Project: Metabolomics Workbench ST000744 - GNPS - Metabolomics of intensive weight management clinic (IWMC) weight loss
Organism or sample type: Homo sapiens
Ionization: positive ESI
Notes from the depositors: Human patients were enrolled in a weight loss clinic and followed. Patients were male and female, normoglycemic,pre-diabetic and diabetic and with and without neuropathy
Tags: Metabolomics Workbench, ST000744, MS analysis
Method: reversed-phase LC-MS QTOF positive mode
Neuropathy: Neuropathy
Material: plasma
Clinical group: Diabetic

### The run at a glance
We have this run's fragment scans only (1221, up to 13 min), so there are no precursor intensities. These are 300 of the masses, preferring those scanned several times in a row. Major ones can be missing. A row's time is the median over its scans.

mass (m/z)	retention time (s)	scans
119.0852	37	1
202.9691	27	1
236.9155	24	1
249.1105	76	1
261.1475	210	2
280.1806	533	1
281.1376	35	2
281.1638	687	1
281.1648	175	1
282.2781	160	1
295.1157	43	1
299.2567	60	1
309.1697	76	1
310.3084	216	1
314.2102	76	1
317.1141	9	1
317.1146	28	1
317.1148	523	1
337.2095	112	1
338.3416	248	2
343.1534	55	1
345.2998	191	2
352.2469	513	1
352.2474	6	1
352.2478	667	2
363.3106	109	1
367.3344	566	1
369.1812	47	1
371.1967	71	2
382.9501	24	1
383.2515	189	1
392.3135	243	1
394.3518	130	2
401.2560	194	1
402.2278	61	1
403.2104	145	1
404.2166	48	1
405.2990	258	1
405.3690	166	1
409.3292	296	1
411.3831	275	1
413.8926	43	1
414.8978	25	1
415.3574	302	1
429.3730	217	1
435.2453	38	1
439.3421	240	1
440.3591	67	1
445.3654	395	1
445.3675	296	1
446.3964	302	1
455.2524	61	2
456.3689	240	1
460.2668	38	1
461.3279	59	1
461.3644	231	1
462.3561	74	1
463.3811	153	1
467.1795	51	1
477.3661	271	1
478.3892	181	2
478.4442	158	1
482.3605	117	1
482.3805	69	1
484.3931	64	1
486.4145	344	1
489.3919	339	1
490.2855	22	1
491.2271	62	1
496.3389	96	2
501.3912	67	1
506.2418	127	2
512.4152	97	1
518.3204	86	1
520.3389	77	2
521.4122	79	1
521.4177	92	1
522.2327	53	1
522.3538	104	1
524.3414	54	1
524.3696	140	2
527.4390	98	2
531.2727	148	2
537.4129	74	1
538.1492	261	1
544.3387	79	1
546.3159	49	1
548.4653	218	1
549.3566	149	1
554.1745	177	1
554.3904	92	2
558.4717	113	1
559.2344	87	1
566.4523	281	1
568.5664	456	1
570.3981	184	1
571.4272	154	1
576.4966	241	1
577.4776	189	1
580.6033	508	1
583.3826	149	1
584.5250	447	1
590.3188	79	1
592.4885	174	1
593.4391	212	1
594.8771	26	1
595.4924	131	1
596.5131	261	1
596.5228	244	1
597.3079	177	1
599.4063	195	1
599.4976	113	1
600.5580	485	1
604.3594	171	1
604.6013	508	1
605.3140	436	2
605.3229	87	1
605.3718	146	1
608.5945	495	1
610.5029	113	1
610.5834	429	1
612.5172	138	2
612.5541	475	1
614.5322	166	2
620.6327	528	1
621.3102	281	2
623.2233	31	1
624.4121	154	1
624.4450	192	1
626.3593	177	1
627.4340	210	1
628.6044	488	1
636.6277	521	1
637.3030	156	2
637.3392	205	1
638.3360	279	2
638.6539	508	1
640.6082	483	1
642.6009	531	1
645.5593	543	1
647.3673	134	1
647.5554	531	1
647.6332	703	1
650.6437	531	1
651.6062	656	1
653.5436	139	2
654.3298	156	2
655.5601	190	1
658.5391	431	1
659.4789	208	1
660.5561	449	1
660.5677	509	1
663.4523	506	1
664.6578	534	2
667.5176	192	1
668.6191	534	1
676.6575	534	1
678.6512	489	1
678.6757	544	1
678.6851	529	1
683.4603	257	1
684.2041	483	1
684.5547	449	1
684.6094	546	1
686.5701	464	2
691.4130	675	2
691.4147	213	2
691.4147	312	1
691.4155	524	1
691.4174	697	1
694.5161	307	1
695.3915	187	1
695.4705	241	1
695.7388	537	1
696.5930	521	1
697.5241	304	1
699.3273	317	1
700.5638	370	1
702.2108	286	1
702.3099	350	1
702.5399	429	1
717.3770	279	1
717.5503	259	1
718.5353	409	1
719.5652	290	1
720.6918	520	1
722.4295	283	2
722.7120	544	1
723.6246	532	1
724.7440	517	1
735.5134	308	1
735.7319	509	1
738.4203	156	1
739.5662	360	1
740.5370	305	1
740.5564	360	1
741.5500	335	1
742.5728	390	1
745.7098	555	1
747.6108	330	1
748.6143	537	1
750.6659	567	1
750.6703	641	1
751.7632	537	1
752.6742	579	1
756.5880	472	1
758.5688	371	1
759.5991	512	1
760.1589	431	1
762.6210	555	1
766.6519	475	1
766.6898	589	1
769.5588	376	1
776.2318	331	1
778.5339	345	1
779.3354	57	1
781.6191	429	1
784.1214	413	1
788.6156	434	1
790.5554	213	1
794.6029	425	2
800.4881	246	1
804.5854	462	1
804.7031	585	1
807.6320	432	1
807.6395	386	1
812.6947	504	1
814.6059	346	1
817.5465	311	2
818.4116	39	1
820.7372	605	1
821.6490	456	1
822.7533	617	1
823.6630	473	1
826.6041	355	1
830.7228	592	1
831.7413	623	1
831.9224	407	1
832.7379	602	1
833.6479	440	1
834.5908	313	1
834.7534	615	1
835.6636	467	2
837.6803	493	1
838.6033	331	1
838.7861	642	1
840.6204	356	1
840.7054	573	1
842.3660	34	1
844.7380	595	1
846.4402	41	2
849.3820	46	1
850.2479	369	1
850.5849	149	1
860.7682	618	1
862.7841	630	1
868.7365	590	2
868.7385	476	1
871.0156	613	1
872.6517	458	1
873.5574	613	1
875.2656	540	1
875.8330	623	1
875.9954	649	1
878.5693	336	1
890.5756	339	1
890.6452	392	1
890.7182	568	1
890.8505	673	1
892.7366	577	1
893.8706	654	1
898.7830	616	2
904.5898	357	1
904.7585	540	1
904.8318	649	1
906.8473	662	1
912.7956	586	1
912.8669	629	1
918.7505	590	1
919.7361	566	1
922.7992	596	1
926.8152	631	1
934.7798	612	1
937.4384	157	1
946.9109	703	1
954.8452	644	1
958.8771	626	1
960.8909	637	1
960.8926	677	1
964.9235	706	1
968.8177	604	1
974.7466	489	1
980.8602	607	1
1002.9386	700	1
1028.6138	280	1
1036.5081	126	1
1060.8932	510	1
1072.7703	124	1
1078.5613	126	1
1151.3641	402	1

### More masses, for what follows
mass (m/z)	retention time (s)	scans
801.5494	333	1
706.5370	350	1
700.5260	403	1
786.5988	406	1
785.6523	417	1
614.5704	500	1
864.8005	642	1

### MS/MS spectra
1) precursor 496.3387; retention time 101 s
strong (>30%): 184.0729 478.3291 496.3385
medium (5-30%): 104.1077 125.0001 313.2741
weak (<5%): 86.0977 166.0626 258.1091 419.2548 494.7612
Fragments are those of a lysophosphatidylcholine. Mass fits LPC 16:0, C24H50NO7P, as [M+H]+.
Peaks:
104.1077 = C5H14NO+
125.0001 = C2H6O4P+
166.0626 = C5H13NO3P+
184.0729 = C5H15NO4P+
313.2741 = C19H37O3+
419.2548 = C21H40O6P+
478.3291 = C24H49NO6P+ loss of H2O
496.3385 = C24H51NO7P+ (precursor)

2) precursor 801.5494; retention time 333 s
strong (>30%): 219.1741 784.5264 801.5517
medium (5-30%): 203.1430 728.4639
Tentatively Irganox 3114, CC(C)(C)c1cc(Cn2c(=O)n(Cc3cc(C(C)(C)C)c(O)c(C(C)(C)C)c3)c(=O)n(Cc3cc(C(C)(C)C)c(O)c(C(C)(C)C)c3)c2=O)cc(C(C)(C)C)c1O (C48H69N3O6, [M+NH4]+). Confidence 0.66.
Chance of each structure for C48H69N3O6 [M+NH4]+:
Irganox 3114, CC(C)(C)c1cc(Cn2c(=O)n(Cc3cc(C(C)(C)C)c(O)c(C(C)(C)C)c3)c(=O)n(Cc3cc(C(C)(C)C)c(O)c(C(C)(C)C)c3)c2=O)cc(C(C)(C)C)c1O, p=66%
something else, p=34%
Peaks:
203.1430 = C14H19O+
219.1741 = C15H23O+
728.4639 = C44H62N3O6+ loss of C4H11N
784.5264 = C48H70N3O6+ loss of NH3
801.5517 = C48H73N4O6+ (precursor)

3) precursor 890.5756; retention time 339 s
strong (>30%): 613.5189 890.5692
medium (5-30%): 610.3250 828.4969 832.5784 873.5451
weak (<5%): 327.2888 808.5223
PI 37:4, C46H81O13P, [M+NH4]+; phosphatidylinositol by its class-specific fragments.
Peaks:
327.2888 = C20H39O3+
613.5189 = C40H69O4+
890.5692 = C46H85NO13P+ (precursor)

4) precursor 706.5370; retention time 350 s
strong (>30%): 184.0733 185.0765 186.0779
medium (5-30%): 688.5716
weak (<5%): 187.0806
phosphatidylcholine; PC 30:0; C38H76NO8P; [M+H]+. Sum composition; the individual chains are not resolved.
Peaks:
184.0733 = C5H15NO4P+

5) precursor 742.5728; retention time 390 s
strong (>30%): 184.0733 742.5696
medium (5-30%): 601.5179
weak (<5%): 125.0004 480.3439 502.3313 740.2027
Lipid: PC O-34:3 (C42H80NO7P, [M+H]+). Sum composition; the individual chains are not resolved.
Peaks:
184.0733 = C5H15NO4P+
502.3313 = C26H49NO6P+
601.5179 = C39H69O4+
742.5696 = C42H81NO7P+ (precursor)

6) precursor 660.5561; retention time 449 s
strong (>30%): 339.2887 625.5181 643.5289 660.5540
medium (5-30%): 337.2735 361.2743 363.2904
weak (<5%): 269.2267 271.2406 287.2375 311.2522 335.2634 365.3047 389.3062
Lipid: DG 38:5 (C41H70O5, [M+NH4]+). Only the total of carbons and double bonds is known.
Peaks:
287.2375 = C20H31O+
337.2735 = C21H37O3+
339.2887 = C21H39O3+
361.2743 = C23H37O3+
363.2904 = C23H39O3+
365.3047 = C23H41O3+
389.3062 = C25H41O3+
625.5181 = C41H69O4+ loss of H2O + NH3
643.5289 = C41H71O5+ loss of NH3
660.5540 = C41H74NO5+ (precursor)

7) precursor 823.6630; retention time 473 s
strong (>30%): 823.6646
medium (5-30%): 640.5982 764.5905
Lipid SM 41:1;O2 (C46H93N2O6P, [M+Na]+); chains and positions are not fixed. Confidence 0.95.
Peaks:
764.5905 = C43H84NNaO6P+ loss of C3H9N
823.6646 = C46H93N2NaO6P+ (precursor)

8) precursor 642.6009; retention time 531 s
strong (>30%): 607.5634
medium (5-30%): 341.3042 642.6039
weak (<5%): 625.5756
The fragments point to diacylglycerol: DG 18:0_18:0, C39H76O5, [M+NH4]+.
Peaks:
341.3042 = C21H41O3+
642.6039 = C39H80NO5+ (precursor)

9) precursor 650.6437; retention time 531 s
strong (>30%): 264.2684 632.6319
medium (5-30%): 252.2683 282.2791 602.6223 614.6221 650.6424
ceramide; Cer 18:1;O2/24:0; C42H83NO3; [M+H]+.
Peaks:
252.2683 = C17H34N+
264.2684 = C18H34N+
282.2791 = C18H36NO+
602.6223 = C41H80NO+ loss of CH4O2
614.6221 = C42H80NO+ loss of 2 H2O
632.6319 = C42H82NO2+ loss of H2O
650.6424 = C42H84NO3+ (precursor)

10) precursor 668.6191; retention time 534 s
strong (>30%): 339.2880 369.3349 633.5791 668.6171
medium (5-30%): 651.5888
Lipid: DG 18:1_20:0 (C41H78O5, [M+NH4]+).
Peaks:
369.3349 = C23H45O3+
668.6171 = C41H82NO5+ (precursor)

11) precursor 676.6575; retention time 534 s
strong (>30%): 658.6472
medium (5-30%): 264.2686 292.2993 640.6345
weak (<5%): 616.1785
A weak lead: Cer 44:2;O2, C44H85NO3, [M+H]+. Confidence 0.58.
Peaks:
264.2686 = C18H34N+
292.2993 = C20H38N+
658.6472 = C44H84NO2+ loss of H2O

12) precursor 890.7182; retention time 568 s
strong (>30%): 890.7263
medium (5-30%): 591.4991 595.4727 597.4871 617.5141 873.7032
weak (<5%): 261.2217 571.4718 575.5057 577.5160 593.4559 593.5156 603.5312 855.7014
triacylglycerol; TG 54:9; C57H92O6; [M+NH4]+. Sum composition; the individual chains are not resolved.
Peaks:
261.2217 = C18H29O+
571.4718 = C37H63O4+
575.5057 = C37H67O4+
591.4991 = C37H67O5+
593.4559 = C39H61O4+
593.5156 = C37H69O5+
595.4727 = C39H63O4+
597.4871 = C39H65O4+
617.5141 = C39H69O5+
890.7263 = C57H96NO6+ (precursor)

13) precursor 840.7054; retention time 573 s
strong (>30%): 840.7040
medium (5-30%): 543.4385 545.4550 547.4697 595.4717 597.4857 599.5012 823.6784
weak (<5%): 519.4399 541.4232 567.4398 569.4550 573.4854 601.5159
triacylglycerol; TG 50:6; C53H90O6; [M+NH4]+.
Peaks:
519.4399 = C33H59O4+
541.4232 = C35H57O4+
545.4550 = C35H61O4+
567.4398 = C37H59O4+
569.4550 = C37H61O4+
595.4717 = C39H63O4+
597.4857 = C39H65O4+
599.5012 = C39H67O4+
823.6784 = C53H91O6+ loss of NH3
840.7040 = C53H94NO6+ (precursor)

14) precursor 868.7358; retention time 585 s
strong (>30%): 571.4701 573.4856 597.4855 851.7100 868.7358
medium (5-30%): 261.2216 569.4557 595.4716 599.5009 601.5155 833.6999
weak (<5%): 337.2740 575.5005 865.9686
Lipid: TG 52:6 (C55H94O6, [M+NH4]+). Sum composition; the individual chains are not resolved.
Peaks:
261.2216 = C18H29O+
337.2740 = C21H37O3+
569.4557 = C37H61O4+
571.4701 = C37H63O4+
573.4856 = C37H65O4+
595.4716 = C39H63O4+
597.4855 = C39H65O4+
833.6999 = C55H93O5+ loss of H2O + NH3
851.7100 = C55H95O6+ loss of NH3
868.7358 = C55H98NO6+ (precursor)

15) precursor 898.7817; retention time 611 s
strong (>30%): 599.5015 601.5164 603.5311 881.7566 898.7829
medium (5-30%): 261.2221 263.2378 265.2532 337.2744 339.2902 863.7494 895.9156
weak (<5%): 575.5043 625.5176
Lipid: TG 54:5 (C57H100O6, [M+NH4]+). Sum composition; the individual chains are not resolved.
Peaks:
261.2221 = C18H29O+
263.2378 = C18H31O+
265.2532 = C18H33O+
337.2744 = C21H37O3+
339.2902 = C21H39O3+
599.5015 = C39H67O4+
863.7494 = C57H99O5+ loss of H2O + NH3
881.7566 = C57H101O6+ loss of NH3
898.7829 = C57H104NO6+ (precursor)

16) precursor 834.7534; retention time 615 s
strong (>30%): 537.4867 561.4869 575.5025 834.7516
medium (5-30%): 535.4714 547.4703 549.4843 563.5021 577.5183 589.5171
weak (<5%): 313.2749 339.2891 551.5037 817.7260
triacylglycerol; TG 49:2; C52H96O6; [M+NH4]+. Only the total of carbons and double bonds is known.
Peaks:
313.2749 = C19H37O3+
535.4714 = C34H63O4+
537.4867 = C34H65O4+
547.4703 = C35H63O4+
551.5037 = C35H67O4+
561.4869 = C36H65O4+
563.5021 = C36H67O4+
575.5025 = C37H67O4+
577.5183 = C37H69O4+
589.5171 = C38H69O4+
817.7260 = C52H97O6+ loss of NH3
834.7516 = C52H100NO6+ (precursor)

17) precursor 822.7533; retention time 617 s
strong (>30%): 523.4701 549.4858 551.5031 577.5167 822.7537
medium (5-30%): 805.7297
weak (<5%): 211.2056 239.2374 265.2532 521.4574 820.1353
Lipid: TG 48:1 (C51H96O6, [M+NH4]+).
Peaks:
239.2374 = C16H31O+
265.2532 = C18H33O+
521.4574 = C33H61O4+
523.4701 = C33H63O4+
549.4858 = C35H65O4+
551.5031 = C35H67O4+
805.7297 = C51H97O6+ loss of NH3
822.7537 = C51H100NO6+ (precursor)

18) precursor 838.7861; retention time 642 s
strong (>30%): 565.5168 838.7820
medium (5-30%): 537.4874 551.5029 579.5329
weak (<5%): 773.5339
[M+NH4]+ of TG 49:0, C52H100O6 (rule-based lipid annotation). Sum composition; the individual chains are not resolved.
Peaks:
537.4874 = C34H65O4+
551.5029 = C35H67O4+
579.5329 = C37H71O4+
838.7820 = C52H104NO6+ (precursor)

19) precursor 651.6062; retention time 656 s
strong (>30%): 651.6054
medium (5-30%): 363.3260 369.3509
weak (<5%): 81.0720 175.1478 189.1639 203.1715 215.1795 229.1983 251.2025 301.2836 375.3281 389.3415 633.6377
A weak lead: CE 18:1, C45H78O2, [M+H]+. Confidence 0.60.
Peaks:
175.1478 = C13H19+
215.1795 = C16H23+
363.3260 = C24H43O2+
369.3509 = C27H45+
375.3281 = C25H43O2+
389.3415 = C26H45O2+
651.6054 = C45H79O2+ (precursor)

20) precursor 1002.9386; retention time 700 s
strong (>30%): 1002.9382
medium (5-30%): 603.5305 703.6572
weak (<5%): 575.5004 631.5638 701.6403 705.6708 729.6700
Level 3: TG 61:2 | C64H120O6 | [M+NH4]+.
Peaks:
703.6572 = C46H87O4+
1002.9382 = C64H124NO6+ (precursor)

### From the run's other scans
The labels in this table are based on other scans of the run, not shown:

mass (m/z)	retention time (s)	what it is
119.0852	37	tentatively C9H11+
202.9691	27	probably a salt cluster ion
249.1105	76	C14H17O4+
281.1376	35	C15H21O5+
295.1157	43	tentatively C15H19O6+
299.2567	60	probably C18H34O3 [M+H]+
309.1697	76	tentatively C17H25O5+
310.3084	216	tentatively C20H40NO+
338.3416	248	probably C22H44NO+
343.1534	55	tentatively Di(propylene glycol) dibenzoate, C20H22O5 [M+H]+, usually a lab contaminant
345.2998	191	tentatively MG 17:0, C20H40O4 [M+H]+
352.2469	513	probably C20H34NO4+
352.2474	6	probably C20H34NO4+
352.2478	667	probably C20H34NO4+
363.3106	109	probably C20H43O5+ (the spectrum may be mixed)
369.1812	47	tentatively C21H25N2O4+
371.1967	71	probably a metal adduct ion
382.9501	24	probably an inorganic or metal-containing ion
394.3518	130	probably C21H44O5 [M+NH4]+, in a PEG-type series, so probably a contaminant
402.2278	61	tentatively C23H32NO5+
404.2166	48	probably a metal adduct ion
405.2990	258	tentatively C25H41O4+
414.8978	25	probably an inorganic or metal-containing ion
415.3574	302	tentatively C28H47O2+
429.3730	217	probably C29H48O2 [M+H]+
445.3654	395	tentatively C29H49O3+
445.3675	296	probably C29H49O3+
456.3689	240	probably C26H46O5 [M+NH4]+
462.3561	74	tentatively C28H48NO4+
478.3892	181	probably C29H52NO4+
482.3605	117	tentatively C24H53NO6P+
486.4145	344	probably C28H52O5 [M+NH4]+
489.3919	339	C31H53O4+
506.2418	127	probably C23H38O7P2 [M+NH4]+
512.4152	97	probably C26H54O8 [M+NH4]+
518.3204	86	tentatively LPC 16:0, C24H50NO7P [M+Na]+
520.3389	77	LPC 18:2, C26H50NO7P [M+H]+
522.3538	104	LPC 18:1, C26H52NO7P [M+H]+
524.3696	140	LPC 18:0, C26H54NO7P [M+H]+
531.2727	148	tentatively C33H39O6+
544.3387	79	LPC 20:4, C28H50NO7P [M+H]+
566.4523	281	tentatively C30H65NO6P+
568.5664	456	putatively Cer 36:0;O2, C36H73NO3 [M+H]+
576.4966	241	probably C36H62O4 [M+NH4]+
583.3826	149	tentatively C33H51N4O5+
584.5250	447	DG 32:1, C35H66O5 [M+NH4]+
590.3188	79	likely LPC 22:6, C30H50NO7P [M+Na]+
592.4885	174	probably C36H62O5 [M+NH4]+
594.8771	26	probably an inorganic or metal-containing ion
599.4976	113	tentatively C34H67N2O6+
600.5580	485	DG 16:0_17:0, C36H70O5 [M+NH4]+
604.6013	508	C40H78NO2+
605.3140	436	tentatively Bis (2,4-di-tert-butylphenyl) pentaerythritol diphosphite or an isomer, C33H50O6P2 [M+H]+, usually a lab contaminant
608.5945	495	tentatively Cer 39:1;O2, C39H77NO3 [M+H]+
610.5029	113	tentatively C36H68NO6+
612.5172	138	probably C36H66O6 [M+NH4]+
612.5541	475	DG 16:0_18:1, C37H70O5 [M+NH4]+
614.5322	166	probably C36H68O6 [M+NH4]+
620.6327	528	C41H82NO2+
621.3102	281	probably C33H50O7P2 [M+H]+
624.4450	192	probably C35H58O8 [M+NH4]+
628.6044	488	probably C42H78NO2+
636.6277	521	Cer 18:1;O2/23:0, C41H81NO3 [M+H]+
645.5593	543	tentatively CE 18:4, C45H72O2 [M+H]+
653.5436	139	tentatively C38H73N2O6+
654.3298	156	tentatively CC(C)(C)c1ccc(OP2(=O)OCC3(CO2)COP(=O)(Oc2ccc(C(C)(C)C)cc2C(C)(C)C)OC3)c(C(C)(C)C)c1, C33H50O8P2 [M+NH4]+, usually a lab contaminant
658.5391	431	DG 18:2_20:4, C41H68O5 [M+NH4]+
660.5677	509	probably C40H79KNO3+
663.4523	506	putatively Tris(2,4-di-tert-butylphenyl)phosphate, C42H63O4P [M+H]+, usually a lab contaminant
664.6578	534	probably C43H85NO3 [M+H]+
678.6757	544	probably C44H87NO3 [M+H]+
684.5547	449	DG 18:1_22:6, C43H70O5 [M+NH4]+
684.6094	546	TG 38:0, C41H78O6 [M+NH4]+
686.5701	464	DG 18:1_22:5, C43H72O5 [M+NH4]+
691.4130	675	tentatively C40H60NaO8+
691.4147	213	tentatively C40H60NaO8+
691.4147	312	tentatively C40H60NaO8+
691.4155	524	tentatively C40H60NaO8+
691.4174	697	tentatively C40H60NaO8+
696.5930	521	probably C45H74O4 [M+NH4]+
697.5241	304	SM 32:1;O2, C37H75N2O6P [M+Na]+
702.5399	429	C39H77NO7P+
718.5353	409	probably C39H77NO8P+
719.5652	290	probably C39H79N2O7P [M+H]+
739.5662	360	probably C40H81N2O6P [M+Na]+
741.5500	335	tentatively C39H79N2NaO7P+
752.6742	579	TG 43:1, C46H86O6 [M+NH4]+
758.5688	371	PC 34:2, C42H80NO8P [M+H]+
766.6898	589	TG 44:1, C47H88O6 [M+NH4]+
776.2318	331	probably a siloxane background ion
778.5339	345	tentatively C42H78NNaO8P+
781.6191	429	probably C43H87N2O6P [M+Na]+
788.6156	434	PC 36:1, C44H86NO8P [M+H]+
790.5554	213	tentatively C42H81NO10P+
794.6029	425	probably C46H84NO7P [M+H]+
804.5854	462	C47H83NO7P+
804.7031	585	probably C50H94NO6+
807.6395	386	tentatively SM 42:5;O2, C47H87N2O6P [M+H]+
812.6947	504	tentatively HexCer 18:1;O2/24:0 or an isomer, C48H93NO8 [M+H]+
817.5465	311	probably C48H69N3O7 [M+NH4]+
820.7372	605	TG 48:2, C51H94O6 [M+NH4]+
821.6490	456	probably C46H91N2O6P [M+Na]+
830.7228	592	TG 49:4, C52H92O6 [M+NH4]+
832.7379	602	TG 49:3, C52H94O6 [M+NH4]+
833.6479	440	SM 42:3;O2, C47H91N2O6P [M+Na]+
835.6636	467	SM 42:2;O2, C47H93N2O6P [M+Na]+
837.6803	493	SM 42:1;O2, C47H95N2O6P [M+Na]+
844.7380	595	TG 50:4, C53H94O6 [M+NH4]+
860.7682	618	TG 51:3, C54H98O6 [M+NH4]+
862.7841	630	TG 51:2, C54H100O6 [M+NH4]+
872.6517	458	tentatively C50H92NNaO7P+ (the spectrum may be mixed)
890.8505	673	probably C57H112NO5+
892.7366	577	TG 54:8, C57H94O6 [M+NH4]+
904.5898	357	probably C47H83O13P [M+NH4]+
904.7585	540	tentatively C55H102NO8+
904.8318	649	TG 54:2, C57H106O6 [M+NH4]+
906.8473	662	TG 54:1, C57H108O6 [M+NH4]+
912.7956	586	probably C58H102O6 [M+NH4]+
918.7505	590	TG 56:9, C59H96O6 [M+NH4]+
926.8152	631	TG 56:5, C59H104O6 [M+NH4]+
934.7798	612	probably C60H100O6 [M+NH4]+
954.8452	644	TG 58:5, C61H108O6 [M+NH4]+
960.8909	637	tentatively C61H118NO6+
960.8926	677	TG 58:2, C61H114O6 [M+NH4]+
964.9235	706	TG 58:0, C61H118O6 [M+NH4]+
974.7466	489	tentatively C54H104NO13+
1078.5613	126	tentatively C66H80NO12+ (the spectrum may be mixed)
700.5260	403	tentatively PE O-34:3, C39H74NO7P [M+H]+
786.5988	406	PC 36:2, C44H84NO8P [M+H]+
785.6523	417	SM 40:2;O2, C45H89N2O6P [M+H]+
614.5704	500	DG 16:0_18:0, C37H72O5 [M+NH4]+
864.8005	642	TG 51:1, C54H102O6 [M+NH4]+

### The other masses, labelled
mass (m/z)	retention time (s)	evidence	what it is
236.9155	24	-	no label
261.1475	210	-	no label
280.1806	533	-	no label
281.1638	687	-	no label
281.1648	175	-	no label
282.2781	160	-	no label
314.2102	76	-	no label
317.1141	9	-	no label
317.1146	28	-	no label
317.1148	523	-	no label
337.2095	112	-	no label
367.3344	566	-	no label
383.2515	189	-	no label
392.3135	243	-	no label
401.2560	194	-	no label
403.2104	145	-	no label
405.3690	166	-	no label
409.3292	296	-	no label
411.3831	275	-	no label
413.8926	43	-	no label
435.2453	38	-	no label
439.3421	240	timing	probably [M+H]+ of the molecule that gives 456.3689 (C26H46O5)
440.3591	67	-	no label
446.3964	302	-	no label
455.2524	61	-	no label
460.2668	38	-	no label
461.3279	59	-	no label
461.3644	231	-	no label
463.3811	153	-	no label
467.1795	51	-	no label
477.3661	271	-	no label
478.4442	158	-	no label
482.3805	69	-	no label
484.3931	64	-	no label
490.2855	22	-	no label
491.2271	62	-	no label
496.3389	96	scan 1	LPC 16:0, C24H50NO7P [M+H]+
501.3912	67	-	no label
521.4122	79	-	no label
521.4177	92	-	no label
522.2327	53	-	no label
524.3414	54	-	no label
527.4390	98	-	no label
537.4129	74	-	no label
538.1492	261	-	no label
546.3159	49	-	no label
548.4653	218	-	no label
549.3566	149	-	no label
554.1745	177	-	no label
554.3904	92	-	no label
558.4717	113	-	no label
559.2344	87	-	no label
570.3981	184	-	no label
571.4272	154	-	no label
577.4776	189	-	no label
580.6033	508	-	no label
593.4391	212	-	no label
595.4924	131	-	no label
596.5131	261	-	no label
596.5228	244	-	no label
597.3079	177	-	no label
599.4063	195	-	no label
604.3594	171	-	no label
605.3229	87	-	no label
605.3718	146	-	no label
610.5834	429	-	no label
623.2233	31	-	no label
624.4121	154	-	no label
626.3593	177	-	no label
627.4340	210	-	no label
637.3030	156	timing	probably [M+H]+ of the molecule that gives 654.3298 (C33H50O8P2), usually a lab contaminant
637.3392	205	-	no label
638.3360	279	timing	probably [M+NH4]+ of the molecule that gives 621.3102 (C33H50O7P2)
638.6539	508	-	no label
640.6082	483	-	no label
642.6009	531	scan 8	DG 18:0_18:0, C39H76O5 [M+NH4]+
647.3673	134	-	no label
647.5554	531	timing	probably [M+Na]+ of the molecule that gives 642.6009 (DG 18:0_18:0)
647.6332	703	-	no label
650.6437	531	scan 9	Cer 18:1;O2/24:0, C42H83NO3 [M+H]+
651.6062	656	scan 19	tentatively CE 18:1, C45H78O2 [M+H]+
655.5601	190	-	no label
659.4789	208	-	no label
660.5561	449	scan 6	DG 38:5, C41H70O5 [M+NH4]+
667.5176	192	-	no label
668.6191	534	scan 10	DG 18:1_20:0, C41H78O5 [M+NH4]+
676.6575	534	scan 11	tentatively Cer 44:2;O2, C44H85NO3 [M+H]+
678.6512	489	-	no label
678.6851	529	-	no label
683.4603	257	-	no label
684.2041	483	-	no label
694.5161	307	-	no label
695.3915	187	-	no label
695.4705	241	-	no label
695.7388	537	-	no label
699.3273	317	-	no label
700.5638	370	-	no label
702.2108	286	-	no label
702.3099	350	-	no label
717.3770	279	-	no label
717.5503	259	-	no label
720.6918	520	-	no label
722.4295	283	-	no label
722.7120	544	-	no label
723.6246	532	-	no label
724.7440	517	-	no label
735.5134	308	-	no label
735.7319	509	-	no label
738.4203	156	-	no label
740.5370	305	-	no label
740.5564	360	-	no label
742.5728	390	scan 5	PC O-34:3, C42H80NO7P [M+H]+
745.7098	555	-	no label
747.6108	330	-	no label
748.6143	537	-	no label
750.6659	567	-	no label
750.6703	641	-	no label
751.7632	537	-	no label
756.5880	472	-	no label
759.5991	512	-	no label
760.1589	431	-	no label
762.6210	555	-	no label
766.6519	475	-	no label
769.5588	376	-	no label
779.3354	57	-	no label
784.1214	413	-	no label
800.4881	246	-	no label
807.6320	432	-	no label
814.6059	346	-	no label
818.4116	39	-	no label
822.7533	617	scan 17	TG 48:1, C51H96O6 [M+NH4]+
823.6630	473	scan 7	SM 41:1;O2, C46H93N2O6P [M+Na]+
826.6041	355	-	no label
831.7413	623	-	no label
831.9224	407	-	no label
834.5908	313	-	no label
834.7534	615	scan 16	TG 49:2, C52H96O6 [M+NH4]+
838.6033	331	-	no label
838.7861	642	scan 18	TG 49:0, C52H100O6 [M+NH4]+
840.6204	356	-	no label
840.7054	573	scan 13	TG 50:6, C53H90O6 [M+NH4]+
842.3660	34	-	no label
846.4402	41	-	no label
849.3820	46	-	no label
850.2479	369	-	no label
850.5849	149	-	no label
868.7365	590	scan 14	TG 52:6, C55H94O6 [M+NH4]+
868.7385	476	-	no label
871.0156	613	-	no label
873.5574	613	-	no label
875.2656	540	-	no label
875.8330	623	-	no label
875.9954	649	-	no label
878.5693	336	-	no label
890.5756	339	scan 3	PI 37:4, C46H81O13P [M+NH4]+
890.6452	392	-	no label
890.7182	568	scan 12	TG 54:9, C57H92O6 [M+NH4]+
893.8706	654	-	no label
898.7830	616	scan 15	TG 54:5, C57H100O6 [M+NH4]+
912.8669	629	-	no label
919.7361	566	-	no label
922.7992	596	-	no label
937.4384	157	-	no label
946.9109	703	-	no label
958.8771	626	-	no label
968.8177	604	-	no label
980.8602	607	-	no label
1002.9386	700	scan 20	TG 61:2, C64H120O6 [M+NH4]+
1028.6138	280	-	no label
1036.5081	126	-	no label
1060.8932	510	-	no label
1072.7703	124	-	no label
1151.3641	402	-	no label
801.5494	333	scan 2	tentatively Irganox 3114, C48H69N3O6 [M+NH4]+, usually a lab contaminant
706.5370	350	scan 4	PC 30:0, C38H76NO8P [M+H]+

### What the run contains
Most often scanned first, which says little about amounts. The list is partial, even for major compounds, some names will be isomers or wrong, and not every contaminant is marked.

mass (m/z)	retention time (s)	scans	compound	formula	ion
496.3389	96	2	LPC 16:0	C24H50NO7P	[M+H]+
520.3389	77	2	LPC 18:2	C26H50NO7P	[M+H]+
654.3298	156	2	tentatively CC(C)(C)c1ccc(OP2(=O)OCC3(CO2)COP(=O)(Oc2ccc(C(C)(C)C)cc2C(C)(C)C)OC3)c(C(C)(C)C)c1, usually a lab contaminant	C33H50O8P2	[M+NH4]+
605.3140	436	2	tentatively Bis (2,4-di-tert-butylphenyl) pentaerythritol diphosphite or an isomer, usually a lab contaminant	C33H50O6P2	[M+H]+
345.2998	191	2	tentatively MG 17:0	C20H40O4	[M+H]+
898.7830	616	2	TG 54:5	C57H100O6	[M+NH4]+
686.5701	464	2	DG 18:1_22:5	C43H72O5	[M+NH4]+
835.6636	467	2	SM 42:2;O2	C47H93N2O6P	[M+Na]+
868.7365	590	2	TG 52:6	C55H94O6	[M+NH4]+
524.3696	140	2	LPC 18:0	C26H54NO7P	[M+H]+
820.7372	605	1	TG 48:2	C51H94O6	[M+NH4]+
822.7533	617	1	TG 48:1	C51H96O6	[M+NH4]+
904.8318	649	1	TG 54:2	C57H106O6	[M+NH4]+
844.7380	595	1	TG 50:4	C53H94O6	[M+NH4]+
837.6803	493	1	SM 42:1;O2	C47H95N2O6P	[M+Na]+
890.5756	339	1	PI 37:4	C46H81O13P	[M+NH4]+
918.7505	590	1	TG 56:9	C59H96O6	[M+NH4]+
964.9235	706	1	TG 58:0	C61H118O6	[M+NH4]+
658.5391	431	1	DG 18:2_20:4	C41H68O5	[M+NH4]+
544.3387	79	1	LPC 20:4	C28H50NO7P	[M+H]+
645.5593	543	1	tentatively CE 18:4	C45H72O2	[M+H]+
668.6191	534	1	DG 18:1_20:0	C41H78O5	[M+NH4]+
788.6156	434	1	PC 36:1	C44H86NO8P	[M+H]+
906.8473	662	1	TG 54:1	C57H108O6	[M+NH4]+
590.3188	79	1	likely LPC 22:6	C30H50NO7P	[M+Na]+
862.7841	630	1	TG 51:2	C54H100O6	[M+NH4]+
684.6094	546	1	TG 38:0	C41H78O6	[M+NH4]+
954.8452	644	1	TG 58:5	C61H108O6	[M+NH4]+
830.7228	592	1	TG 49:4	C52H92O6	[M+NH4]+
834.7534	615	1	TG 49:2	C52H96O6	[M+NH4]+
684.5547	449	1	DG 18:1_22:6	C43H70O5	[M+NH4]+
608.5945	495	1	tentatively Cer 39:1;O2	C39H77NO3	[M+H]+
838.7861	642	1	TG 49:0	C52H100O6	[M+NH4]+
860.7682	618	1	TG 51:3	C54H98O6	[M+NH4]+
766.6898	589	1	TG 44:1	C47H88O6	[M+NH4]+
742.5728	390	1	PC O-34:3	C42H80NO7P	[M+H]+
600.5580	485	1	DG 16:0_17:0	C36H70O5	[M+NH4]+
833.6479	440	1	SM 42:3;O2	C47H91N2O6P	[M+Na]+
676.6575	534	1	tentatively Cer 44:2;O2	C44H85NO3	[M+H]+
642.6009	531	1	DG 18:0_18:0	C39H76O5	[M+NH4]+
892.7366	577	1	TG 54:8	C57H94O6	[M+NH4]+
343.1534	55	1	tentatively Di(propylene glycol) dibenzoate, usually a lab contaminant	C20H22O5	[M+H]+
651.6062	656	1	tentatively CE 18:1	C45H78O2	[M+H]+
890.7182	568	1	TG 54:9	C57H92O6	[M+NH4]+
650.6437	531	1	Cer 18:1;O2/24:0	C42H83NO3	[M+H]+
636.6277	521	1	Cer 18:1;O2/23:0	C41H81NO3	[M+H]+
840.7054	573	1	TG 50:6	C53H90O6	[M+NH4]+
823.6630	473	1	SM 41:1;O2	C46H93N2O6P	[M+Na]+
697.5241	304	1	SM 32:1;O2	C37H75N2O6P	[M+Na]+
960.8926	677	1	TG 58:2	C61H114O6	[M+NH4]+
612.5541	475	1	DG 16:0_18:1	C37H70O5	[M+NH4]+
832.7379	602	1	TG 49:3	C52H94O6	[M+NH4]+
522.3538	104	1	LPC 18:1	C26H52NO7P	[M+H]+
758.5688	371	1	PC 34:2	C42H80NO8P	[M+H]+
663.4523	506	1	putatively Tris(2,4-di-tert-butylphenyl)phosphate, usually a lab contaminant	C42H63O4P	[M+H]+
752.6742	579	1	TG 43:1	C46H86O6	[M+NH4]+
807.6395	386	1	tentatively SM 42:5;O2	C47H87N2O6P	[M+H]+
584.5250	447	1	DG 32:1	C35H66O5	[M+NH4]+
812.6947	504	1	tentatively HexCer 18:1;O2/24:0 or an isomer	C48H93NO8	[M+H]+
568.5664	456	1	putatively Cer 36:0;O2	C36H73NO3	[M+H]+
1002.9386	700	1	TG 61:2	C64H120O6	[M+NH4]+
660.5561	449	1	DG 38:5	C41H70O5	[M+NH4]+
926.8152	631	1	TG 56:5	C59H104O6	[M+NH4]+
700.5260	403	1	tentatively PE O-34:3	C39H74NO7P	[M+H]+
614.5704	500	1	DG 16:0_18:0	C37H72O5	[M+NH4]+
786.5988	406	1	PC 36:2	C44H84NO8P	[M+H]+
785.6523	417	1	SM 40:2;O2	C45H89N2O6P	[M+H]+
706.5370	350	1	PC 30:0	C38H76NO8P	[M+H]+
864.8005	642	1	TG 51:1	C54H102O6	[M+NH4]+
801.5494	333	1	tentatively Irganox 3114, usually a lab contaminant	C48H69N3O6	[M+NH4]+